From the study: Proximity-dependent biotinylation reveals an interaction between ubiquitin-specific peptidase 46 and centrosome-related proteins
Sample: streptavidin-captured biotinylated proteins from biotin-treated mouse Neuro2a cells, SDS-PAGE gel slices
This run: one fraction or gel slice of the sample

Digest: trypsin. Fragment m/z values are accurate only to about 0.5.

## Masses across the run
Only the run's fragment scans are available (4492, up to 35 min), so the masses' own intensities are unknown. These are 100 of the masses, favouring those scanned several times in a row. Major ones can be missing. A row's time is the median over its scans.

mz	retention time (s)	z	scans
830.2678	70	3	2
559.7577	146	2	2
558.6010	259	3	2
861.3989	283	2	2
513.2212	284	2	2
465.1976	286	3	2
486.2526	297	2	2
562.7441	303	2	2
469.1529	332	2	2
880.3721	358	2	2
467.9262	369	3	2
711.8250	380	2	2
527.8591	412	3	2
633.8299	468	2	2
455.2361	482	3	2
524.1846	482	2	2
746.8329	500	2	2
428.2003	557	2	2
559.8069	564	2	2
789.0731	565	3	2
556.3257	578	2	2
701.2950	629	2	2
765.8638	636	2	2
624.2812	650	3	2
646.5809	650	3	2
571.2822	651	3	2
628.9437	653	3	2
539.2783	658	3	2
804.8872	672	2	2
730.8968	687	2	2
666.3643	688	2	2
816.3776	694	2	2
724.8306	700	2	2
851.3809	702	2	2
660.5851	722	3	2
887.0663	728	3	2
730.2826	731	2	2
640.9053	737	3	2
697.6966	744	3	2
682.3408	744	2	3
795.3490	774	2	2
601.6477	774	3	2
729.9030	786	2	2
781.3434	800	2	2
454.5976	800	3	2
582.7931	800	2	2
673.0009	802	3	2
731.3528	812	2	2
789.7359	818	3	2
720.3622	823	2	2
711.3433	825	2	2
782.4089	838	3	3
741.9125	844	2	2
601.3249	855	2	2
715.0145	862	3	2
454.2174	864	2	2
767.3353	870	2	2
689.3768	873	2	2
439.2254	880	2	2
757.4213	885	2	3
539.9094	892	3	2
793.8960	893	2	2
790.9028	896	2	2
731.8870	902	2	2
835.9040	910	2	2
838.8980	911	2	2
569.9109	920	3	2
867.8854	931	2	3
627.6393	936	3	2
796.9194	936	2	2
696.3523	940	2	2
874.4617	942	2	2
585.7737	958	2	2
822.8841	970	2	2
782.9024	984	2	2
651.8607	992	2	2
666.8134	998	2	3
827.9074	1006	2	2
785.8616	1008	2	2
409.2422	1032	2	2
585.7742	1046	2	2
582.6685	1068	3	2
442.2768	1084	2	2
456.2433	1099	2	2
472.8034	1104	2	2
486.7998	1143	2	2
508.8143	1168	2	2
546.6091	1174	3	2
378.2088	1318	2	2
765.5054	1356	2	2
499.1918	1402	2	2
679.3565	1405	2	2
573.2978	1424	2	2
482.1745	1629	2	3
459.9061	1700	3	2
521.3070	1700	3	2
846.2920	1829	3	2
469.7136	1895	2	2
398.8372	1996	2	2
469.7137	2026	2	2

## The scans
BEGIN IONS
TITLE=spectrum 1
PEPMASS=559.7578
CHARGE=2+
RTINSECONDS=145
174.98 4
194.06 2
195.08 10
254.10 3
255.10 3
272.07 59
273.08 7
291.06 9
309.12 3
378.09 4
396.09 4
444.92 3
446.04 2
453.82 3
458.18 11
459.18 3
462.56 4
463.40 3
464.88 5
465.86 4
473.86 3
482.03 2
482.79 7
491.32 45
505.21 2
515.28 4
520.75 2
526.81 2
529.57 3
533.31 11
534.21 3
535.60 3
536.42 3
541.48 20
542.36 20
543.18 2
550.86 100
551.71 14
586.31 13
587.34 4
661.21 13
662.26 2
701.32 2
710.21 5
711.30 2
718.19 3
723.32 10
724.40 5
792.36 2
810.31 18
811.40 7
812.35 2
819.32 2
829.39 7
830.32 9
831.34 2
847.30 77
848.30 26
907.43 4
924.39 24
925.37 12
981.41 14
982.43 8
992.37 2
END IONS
Possible identities: {"HGNSHQGEPR": "firm"}
Peak labels: 174.98 -> y1; 195.08 -> b2; 254.10 -> y2-H2O; 255.10 -> y2-NH3; 272.07 -> y2; 291.06 -> b3-H2O; 309.12 -> b3; 378.09 -> b4-H2O; 396.09 -> b4; 458.18 -> y4; 459.18 -> y4+i; 491.32 -> y9^2; 505.21 -> a5; 533.31 -> b5; 534.21 -> b5+i; 550.86 -> prec-H2O^2; 586.31 -> y5; 587.34 -> y5+i; 661.21 -> b6; 662.26 -> b6+i; 701.32 -> b7-NH3; 718.19 -> b7; 723.32 -> y6; 724.40 -> y6+i; 792.36 -> y7-H2O; 810.31 -> y7; 811.40 -> y7+i; 829.39 -> b8-H2O; 830.32 -> b8-NH3; 831.34 -> b8-NH3+i; 847.30 -> b8; 848.30 -> b8+i; 907.43 -> y8-NH3; 924.39 -> y8; 925.37 -> y8+i; 981.41 -> y9; 982.43 -> y9+i

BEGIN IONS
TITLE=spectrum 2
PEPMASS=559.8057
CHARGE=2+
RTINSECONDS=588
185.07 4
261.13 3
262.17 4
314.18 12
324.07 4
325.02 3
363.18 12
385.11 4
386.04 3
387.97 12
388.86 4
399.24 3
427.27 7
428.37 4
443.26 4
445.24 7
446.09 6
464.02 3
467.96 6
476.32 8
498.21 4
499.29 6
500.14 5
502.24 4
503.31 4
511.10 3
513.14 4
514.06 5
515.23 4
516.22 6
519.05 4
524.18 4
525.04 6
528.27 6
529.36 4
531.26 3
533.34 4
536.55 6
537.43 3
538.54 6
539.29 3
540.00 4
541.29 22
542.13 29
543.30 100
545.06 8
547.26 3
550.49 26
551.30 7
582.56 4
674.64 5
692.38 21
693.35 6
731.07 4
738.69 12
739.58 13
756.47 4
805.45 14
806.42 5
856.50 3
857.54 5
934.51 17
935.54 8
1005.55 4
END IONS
Possible identities: {"IAELESLTSR": "firm"}
Peak labels: 185.07 -> b2; 262.17 -> y2; 314.18 -> b3; 363.18 -> y3; 399.24 -> a4; 427.27 -> b4; 476.32 -> y4; 528.27 -> a5; 692.38 -> y6; 693.35 -> y6+i; 756.47 -> b7; 805.45 -> y7; 806.42 -> y7+i; 857.54 -> b8; 934.51 -> y8; 935.54 -> y8+i; 1005.55 -> y9

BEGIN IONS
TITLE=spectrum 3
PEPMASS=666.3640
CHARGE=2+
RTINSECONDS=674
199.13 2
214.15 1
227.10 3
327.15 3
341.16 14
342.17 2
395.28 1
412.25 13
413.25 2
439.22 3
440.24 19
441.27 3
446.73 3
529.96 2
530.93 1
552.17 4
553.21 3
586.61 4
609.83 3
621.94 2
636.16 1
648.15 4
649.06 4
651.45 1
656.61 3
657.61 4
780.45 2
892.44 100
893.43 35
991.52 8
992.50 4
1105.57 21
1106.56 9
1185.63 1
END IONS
Possible identities: {"ILNVPQDLYEK": "firm"}
Peak labels: 199.13 -> a2; 227.10 -> b2; 341.16 -> b3; 412.25 -> a4; 439.22 -> y3; 440.24 -> b4; 441.27 -> b4+i; 446.73 -> y7^2; 552.17 -> y4; 609.83 -> y10^2; 780.45 -> b7; 892.44 -> y7; 991.52 -> y8; 992.50 -> y8+i; 1105.57 -> y9; 1106.56 -> y9+i; 1185.63 -> b10

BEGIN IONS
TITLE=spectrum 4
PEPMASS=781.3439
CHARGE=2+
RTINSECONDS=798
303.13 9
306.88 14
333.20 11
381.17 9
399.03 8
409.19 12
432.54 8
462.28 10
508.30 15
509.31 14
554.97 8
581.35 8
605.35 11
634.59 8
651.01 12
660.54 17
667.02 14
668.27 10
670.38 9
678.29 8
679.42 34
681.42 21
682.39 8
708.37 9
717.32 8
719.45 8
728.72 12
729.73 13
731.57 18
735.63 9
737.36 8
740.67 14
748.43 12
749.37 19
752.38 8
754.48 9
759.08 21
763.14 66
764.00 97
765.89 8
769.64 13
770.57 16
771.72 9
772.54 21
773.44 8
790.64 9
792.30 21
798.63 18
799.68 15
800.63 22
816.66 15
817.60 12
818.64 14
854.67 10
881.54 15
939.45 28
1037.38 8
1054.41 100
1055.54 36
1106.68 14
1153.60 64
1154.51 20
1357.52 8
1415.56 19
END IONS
Possible identities: {"GFGFVDFNSEEDAK": "firm"}
Peak labels: 333.20 -> y3; 381.17 -> a4; 409.19 -> b4; 462.28 -> y4; 508.30 -> b5; 605.35 -> b6-H2O; 651.01 -> y11^2; 678.29 -> y6; 679.42 -> y12^2; 752.38 -> b7-H2O; 770.57 -> b7; 771.72 -> b7+i; 772.54 -> prec-H2O^2; 792.30 -> y7; 939.45 -> y8; 1037.38 -> y9-NH3; 1054.41 -> y9; 1055.54 -> y9+i; 1153.60 -> y10; 1154.51 -> y10+i; 1357.52 -> y12; 1415.56 -> b13

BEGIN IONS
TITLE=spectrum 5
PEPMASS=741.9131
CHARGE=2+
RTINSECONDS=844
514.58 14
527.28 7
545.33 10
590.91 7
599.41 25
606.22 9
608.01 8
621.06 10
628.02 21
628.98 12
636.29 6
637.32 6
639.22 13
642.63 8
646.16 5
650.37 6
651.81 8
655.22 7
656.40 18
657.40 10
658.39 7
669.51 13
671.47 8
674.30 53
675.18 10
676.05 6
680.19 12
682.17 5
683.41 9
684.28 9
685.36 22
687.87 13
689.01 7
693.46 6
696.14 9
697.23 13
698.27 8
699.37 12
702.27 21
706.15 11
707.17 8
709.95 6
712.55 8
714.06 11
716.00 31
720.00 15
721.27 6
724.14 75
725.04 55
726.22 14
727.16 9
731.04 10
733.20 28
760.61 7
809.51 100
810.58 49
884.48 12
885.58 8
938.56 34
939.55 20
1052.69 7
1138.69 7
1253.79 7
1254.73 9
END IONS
Possible identities: {"TQDSLEPLPTILR": "firm"}
Peak labels: 527.28 -> b5-H2O; 545.33 -> b5; 599.41 -> y5; 674.30 -> b6; 675.18 -> b6+i; 712.55 -> y6; 733.20 -> prec-H2O^2; 809.51 -> y7; 810.58 -> y7+i; 884.48 -> b8; 885.58 -> b8+i; 938.56 -> y8; 939.55 -> y8+i; 1138.69 -> y10; 1253.79 -> y11

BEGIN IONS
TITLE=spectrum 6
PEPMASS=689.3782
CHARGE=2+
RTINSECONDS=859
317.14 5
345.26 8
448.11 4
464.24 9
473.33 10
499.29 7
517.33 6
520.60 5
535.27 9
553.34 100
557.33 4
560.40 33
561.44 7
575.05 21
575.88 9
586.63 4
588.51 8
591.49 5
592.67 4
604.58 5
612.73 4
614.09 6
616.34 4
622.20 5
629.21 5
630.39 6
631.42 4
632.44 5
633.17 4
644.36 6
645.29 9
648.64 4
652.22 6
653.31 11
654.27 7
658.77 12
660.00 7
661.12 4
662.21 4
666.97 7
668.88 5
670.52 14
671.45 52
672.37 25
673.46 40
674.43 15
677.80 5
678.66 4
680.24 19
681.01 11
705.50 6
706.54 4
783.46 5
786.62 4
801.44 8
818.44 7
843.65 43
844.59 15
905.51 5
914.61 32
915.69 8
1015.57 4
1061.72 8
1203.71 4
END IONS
Possible identities: {"TTNFAGILSQGLR": "firm"}
Peak labels: 317.14 -> b3; 345.26 -> y3; 464.24 -> b4; 473.33 -> y4; 517.33 -> b5-H2O; 535.27 -> b5; 560.40 -> y5; 561.44 -> y5+i; 588.51 -> y11^2; 673.46 -> y6; 674.43 -> y6+i; 680.24 -> prec-H2O^2; 705.50 -> b7; 786.62 -> y7; 801.44 -> b8-NH3; 818.44 -> b8; 843.65 -> y8; 844.59 -> y8+i; 905.51 -> b9; 914.61 -> y9; 915.69 -> y9+i; 1015.57 -> b10-H2O; 1061.72 -> y10; 1203.71 -> b12

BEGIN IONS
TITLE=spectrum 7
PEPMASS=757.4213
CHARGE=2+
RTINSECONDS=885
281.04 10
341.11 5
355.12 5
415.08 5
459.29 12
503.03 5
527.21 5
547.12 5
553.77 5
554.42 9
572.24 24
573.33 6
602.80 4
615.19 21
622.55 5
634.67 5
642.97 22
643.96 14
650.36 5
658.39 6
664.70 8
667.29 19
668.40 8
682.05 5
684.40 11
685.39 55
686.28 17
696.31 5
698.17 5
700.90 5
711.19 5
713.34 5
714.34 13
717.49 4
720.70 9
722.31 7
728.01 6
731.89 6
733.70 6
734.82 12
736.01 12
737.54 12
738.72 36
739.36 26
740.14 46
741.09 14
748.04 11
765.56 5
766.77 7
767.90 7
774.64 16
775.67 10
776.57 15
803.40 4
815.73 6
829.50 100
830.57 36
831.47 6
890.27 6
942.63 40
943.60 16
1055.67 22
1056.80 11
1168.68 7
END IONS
Possible identities: {"SEEILIPTEIIEK": "good"}
Peak labels: 459.29 -> b4; 554.42 -> b5-H2O; 572.24 -> b5; 573.33 -> b5+i; 685.39 -> b6; 686.28 -> b6+i; 714.34 -> y6-H2O or y12^2; 829.50 -> y7; 830.57 -> y7+i; 942.63 -> y8; 943.60 -> y8+i; 1055.67 -> y9; 1056.80 -> y9+i; 1168.68 -> y10

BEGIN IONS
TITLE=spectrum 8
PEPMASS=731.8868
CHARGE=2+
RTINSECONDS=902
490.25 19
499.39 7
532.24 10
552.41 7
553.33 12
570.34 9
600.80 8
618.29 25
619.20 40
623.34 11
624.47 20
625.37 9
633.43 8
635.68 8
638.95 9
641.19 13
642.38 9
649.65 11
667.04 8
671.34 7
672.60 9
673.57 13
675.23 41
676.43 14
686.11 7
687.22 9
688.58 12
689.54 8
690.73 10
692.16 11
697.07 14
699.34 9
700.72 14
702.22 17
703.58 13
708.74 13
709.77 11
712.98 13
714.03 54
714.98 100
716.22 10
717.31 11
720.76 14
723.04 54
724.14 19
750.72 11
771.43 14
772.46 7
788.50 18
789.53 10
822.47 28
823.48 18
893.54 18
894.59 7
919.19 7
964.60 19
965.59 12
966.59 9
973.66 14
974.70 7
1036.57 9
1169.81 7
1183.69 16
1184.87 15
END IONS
Possible identities: {"EANLAAAFGKPINF": "firm"}
Peak labels: 490.25 -> y4; 499.39 -> b5; 552.41 -> b6-H2O; 553.33 -> b6-NH3; 570.34 -> b6; 618.29 -> y5; 623.34 -> b7-H2O; 675.23 -> y6; 723.04 -> prec-H2O^2; 771.43 -> b8-NH3; 772.46 -> b8-NH3+i; 788.50 -> b8; 789.53 -> b8+i; 822.47 -> y7; 823.48 -> y7+i; 893.54 -> y8; 894.59 -> y8+i; 964.60 -> y9; 965.59 -> y9+i; 973.66 -> b10; 974.70 -> b10+i; 1183.69 -> b12

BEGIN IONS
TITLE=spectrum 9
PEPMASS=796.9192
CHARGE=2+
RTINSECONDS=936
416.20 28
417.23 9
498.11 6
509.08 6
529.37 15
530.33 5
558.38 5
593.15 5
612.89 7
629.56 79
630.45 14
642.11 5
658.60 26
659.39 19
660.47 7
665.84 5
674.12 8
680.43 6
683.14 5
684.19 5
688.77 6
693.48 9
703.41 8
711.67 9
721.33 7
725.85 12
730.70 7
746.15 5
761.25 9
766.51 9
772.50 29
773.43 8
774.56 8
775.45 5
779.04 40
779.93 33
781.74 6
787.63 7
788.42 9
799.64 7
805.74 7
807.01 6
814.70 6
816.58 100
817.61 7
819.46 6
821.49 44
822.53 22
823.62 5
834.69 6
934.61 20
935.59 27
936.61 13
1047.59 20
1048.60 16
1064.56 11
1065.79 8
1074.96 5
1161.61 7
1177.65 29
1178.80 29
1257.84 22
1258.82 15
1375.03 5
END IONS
Possible identities: {"DGYPIILYEIPSGR": "firm"}
Peak labels: 416.20 -> y4; 417.23 -> y4+i; 529.37 -> y5; 530.33 -> y5+i; 629.56 -> y11^2; 658.60 -> y6; 659.39 -> b6; 660.47 -> b6+i; 772.50 -> b7; 773.43 -> b7+i; 821.49 -> y7; 822.53 -> y7+i; 934.61 -> y8; 935.59 -> b8; 936.61 -> b8+i; 1047.59 -> y9; 1048.60 -> y9+i; 1064.56 -> b9; 1177.65 -> b10; 1257.84 -> y11; 1258.82 -> y11+i

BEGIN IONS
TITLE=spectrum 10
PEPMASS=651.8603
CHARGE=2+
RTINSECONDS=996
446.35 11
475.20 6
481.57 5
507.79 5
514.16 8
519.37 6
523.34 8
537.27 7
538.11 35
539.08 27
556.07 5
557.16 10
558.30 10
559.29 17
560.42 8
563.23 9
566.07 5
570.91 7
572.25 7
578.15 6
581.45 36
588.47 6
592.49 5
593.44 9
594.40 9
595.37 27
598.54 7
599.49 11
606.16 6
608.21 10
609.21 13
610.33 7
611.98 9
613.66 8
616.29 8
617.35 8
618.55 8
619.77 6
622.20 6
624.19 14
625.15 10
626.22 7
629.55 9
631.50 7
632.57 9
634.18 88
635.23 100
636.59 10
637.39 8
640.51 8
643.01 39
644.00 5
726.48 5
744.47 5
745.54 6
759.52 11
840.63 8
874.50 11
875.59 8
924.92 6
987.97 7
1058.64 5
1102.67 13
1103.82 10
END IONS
Possible identities: {"SLDLDSIIAEVK": "good"}
Peak labels: 446.35 -> y4; 559.29 -> y5; 560.42 -> y5+i; 599.49 -> y11-H2O^2; 643.01 -> prec-H2O^2; 726.48 -> b7-H2O; 744.47 -> b7; 759.52 -> y7; 874.50 -> y8; 875.59 -> y8+i; 1102.67 -> y10; 1103.82 -> y10+i

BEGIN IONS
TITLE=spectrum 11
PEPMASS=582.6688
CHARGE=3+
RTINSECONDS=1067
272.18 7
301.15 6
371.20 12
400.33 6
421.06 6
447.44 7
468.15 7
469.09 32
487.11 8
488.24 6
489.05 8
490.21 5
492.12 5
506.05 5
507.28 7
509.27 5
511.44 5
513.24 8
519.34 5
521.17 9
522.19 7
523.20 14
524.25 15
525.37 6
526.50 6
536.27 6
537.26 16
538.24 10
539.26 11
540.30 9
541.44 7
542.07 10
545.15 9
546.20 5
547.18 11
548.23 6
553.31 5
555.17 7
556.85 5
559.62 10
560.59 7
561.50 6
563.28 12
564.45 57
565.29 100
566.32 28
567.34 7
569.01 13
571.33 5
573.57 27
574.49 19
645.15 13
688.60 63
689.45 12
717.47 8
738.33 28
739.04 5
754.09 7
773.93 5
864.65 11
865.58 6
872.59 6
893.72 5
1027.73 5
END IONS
Possible identities: {"(+42.01)-ASAVSPANLPAVLLQPR": "firm"}
Peak labels: 371.20 -> b4; 400.33 -> y3; 447.44 -> y8^2; 511.44 -> b11^2; 513.24 -> y4; 537.26 -> b6-H2O; 555.17 -> b6; 645.15 -> y12^2; 688.60 -> y13^2; 738.33 -> y14^2 or b15^2; 893.72 -> y8

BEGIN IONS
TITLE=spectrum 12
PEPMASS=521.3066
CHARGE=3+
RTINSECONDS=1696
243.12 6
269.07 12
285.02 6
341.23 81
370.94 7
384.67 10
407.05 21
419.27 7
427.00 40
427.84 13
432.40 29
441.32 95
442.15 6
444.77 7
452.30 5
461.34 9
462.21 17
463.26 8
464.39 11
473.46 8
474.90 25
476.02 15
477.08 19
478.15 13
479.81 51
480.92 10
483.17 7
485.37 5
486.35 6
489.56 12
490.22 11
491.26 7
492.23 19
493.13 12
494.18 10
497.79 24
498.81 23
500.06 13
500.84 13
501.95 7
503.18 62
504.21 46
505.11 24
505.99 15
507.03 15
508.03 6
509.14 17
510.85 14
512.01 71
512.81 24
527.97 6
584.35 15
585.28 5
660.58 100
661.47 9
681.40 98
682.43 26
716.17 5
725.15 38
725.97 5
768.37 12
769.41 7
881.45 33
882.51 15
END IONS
Possible identities: {"IEGRPGASLPPLNLK": "firm"}
Peak labels: 341.23 -> b7^2; 384.67 -> b8^2; 432.40 -> b9-H2O^2 or y8-H2O^2; 441.32 -> y8^2 or b9^2; 477.08 -> y9^2; 490.22 -> b10^2; 584.35 -> y5; 585.28 -> y5+i; 660.58 -> y13^2; 681.40 -> y6; 682.43 -> y6+i; 725.15 -> y14^2; 768.37 -> b8; 769.41 -> b8+i; 881.45 -> b9 or y8

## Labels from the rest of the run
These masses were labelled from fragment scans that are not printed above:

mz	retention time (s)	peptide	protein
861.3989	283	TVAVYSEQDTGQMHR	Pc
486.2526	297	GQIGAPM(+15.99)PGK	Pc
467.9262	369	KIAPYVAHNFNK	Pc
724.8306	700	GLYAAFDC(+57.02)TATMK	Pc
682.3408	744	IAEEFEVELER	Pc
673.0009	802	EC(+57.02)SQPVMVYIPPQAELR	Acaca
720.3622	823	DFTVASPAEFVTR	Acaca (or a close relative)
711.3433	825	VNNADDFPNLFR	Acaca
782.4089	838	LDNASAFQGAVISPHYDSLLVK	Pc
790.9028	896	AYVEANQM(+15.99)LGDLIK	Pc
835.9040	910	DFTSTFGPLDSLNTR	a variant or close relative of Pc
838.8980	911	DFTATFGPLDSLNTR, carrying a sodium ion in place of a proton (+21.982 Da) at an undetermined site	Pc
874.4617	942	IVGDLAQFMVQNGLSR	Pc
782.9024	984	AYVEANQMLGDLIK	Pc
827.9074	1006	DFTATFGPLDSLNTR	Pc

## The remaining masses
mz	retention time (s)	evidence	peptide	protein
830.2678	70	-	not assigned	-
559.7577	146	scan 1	HGNSHQGEPR	KRT10 of Homo sapiens (or a close relative), a contaminant
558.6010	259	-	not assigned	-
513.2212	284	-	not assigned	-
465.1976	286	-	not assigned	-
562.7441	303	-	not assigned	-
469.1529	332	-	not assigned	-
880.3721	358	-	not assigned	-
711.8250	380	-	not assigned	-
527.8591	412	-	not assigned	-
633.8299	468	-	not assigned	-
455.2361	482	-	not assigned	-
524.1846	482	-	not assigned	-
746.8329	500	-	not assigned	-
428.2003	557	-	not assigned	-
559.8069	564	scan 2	IAELESLTSR	Erc1
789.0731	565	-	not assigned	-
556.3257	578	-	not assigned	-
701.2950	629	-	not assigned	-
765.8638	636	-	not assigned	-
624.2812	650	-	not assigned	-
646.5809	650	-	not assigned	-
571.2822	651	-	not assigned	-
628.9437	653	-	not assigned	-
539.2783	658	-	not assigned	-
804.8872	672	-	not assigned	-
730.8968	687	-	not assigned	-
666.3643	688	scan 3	ILNVPQDLYEK	Acaca
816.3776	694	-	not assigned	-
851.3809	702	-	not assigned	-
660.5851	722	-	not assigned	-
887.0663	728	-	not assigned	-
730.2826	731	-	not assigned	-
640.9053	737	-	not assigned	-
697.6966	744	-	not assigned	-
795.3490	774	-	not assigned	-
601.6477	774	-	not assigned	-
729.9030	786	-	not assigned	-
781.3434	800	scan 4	GFGFVDFNSEEDAK	Ncl
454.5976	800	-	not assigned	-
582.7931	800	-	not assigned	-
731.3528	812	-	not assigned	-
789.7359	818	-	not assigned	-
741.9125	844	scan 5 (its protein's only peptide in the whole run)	TQDSLEPLPTILR	Rasal3 (rests on one peptide)
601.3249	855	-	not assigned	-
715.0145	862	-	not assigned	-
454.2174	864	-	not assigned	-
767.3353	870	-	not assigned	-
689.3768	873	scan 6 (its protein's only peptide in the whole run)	TTNFAGILSQGLR	Parp1 (rests on one peptide)
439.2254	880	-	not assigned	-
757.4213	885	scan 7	SEEILIPTEIIEK	Zc3h7a
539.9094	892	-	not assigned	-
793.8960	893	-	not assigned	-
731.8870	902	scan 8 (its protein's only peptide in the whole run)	EANLAAAFGKPINF	Dld (rests on one peptide)
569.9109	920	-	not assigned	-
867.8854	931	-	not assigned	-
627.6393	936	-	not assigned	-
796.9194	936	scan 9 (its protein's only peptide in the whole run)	DGYPIILYEIPSGR	Ahi1 (rests on one peptide)
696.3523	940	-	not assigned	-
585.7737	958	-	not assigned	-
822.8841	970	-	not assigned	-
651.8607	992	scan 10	SLDLDSIIAEVK	KRT1 of Homo sapiens (or a close relative), a contaminant
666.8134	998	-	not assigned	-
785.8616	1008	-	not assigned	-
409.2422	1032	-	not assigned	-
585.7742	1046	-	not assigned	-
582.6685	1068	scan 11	(+42.01)-ASAVSPANLPAVLLQPR	Hcfc1
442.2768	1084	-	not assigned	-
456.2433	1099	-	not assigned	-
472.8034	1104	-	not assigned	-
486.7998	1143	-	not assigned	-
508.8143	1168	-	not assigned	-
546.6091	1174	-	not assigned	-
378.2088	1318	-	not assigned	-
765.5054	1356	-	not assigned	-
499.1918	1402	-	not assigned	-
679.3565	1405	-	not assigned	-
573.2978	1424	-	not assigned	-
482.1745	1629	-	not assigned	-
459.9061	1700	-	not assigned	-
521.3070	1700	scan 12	IEGRPGASLPPLNLK	Pc
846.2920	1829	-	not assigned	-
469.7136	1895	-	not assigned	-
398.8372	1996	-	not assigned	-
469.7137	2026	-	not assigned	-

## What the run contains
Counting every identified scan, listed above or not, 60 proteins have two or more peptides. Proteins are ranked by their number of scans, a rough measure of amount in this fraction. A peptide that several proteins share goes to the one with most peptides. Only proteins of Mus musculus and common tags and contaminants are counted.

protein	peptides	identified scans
Pyruvate carboxylase, mitochondrial (Pc, Q05920)	90	310
Acetyl-CoA carboxylase 1 (Acaca, Q5SWU9)	76	104
Keratin, type II cytoskeletal 1 (KRT1, P04264, Homo sapiens), a common contaminant	29	39
Putative gag-pol protein (gag-pol, Q1W5W7)	27	34
Keratin, type I cytoskeletal 10 (KRT10, P13645, Homo sapiens), a common contaminant	19	25
Keratin, type I cytoskeletal 9 (KRT9, P35527, Homo sapiens), a common contaminant	15	21
Trypsin (P00761, Sus scrofa), a common contaminant	5	17
Ubiquitin carboxyl-terminal hydrolase 15 (Usp15, Q8R5H1)	16	16
Keratin, type II cytoskeletal 2 epidermal (KRT2, P35908, Homo sapiens), a common contaminant	15	16
Band 4.1-like protein 3 (Epb41l3, Q9WV92)	13	14
Phosphatidylinositide phosphatase SAC2 (Inpp5f, Q8CDA1)	11	12
Protein deacetylase HDAC6 (Hdac6, Q9Z2V5)	10	12
Host cell factor 1 (Hcfc1, Q61191)	8	11
Eukaryotic translation initiation factor 4E transporter (Eif4enif1, Q9EST3)	9	10
Splicing factor 3B subunit 3 (Sf3b3, Q921M3)	8	8
Regulator of nonsense transcripts 1 (Upf1, Q9EPU0)	8	8
Lysine-specific histone demethylase 1A (Kdm1a, Q6ZQ88)	7	7
ELKS/Rab6-interacting/CAST family member 1 (Erc1, Q99MI1)	7	7
Netrin receptor UNC5B (Unc5b, Q8K1S3)	7	7
Isoform 2 of Ataxin-2-like protein (Atxn2l, Q7TQH0-2) (or a close relative)	7	7
Heterogeneous nuclear ribonucleoprotein U (Hnrnpu, Q8VEK3)	6	7
Sorting nexin-19 (Snx19, Q6P4T1)	6	7
Ubiquitin-associated protein 2-like (Ubap2l, Q80X50)	6	6
Keratin, type I cytoskeletal 14 (KRT14, P02533, Homo sapiens), a common contaminant	6	6
Nucleolin (Ncl, P09405)	5	6
Kinesin-1 heavy chain (Kif5b, Q61768)	5	5
Serine/threonine-protein phosphatase 6 regulatory subunit 1 (Ppp6r1, Q7TSI3)	5	5
Eukaryotic translation initiation factor 3 subunit C (Eif3c, Q8R1B4)	5	5
Leucine--tRNA ligase, cytoplasmic (Lars1, Q8BMJ2)	4	4
Splicing factor 3A subunit 1 (Sf3a1, Q8K4Z5)	4	4
Propionyl-CoA carboxylase alpha chain, mitochondrial (Pcca, Q91ZA3)	4	4
Nonsense-mediated mRNA decay factor SMG7 (Smg7, Q5RJH6)	4	4
Lipoamide acyltransferase component of branched-chain alpha-keto acid dehydrogenase complex, mitochondrial (Dbt, P53395)	4	4
Serine/threonine-protein phosphatase 6 regulatory ankyrin repeat subunit A (Ankrd28, Q505D1)	3	3
DNA damage-binding protein 1 (Ddb1, Q3U1J4)	3	3
Pumilio homolog 1 (Pum1, Q80U78)	3	3
Netrin receptor UNC5C (Unc5c, O08747)	3	3
General transcription factor II-I (Gtf2i, Q9ESZ8)	3	3
AP-3 complex subunit beta-2 (Ap3b2, Q9JME5)	3	3
Methylcrotonoyl-CoA carboxylase subunit alpha, mitochondrial (Mccc1, Q99MR8)	3	3
Staphylococcal nuclease domain-containing protein 1 (Snd1, Q78PY7)	3	3
Syndetin (Vps50, Q8CI71)	3	3
Kinesin-like protein KIF11 (Kif11, Q6P9P6)	3	3
Keratin, type II cytoskeletal 5 (KRT5, P13647, Homo sapiens), a common contaminant	3	3
IgE-binding protein (Iap, P03975)	2	3
C3H1-type domain-containing protein (Zc3h7a, Q3UBH9)	2	3
Acetyl-CoA carboxylase 2 (Acacb, E9Q4Z2)	2	2
Rab3 GTPase-activating protein catalytic subunit (Rab3gap1, Q80UJ7)	2	2
Ubiquitin-ribosomal protein eS31 fusion protein (Rps27a, P62983) (or a close relative)	2	2
26S proteasome non-ATPase regulatory subunit 1 (Psmd1, Q3TXS7)	2	2
Centriolar coiled-coil protein of 110 kDa (Ccp110, Q7TSH4)	2	2
R3H domain-containing protein 2 (R3hdm2, Q80TM6)	2	2
Splicing factor 3B subunit 2 (Sf3b2, Q3UJB0)	2	2
MICAL-like protein 2 (Micall2, Q3TN34)	2	2
WD repeat-containing protein 48 (Wdr48, Q8BH57)	2	2
Importin-7 (Ipo7, Q9EPL8)	2	2
Rab GTPase-activating protein 1 (Rabgap1, A2AWA9)	2	2
WD repeat-containing protein 11 (Wdr11, Q8K1X1)	2	2
Streptavidin (P22629, Streptomyces avidinii), a common contaminant	2	2
HAUS augmin-like complex, subunit 6 (Haus6, Q6NV99)	2	2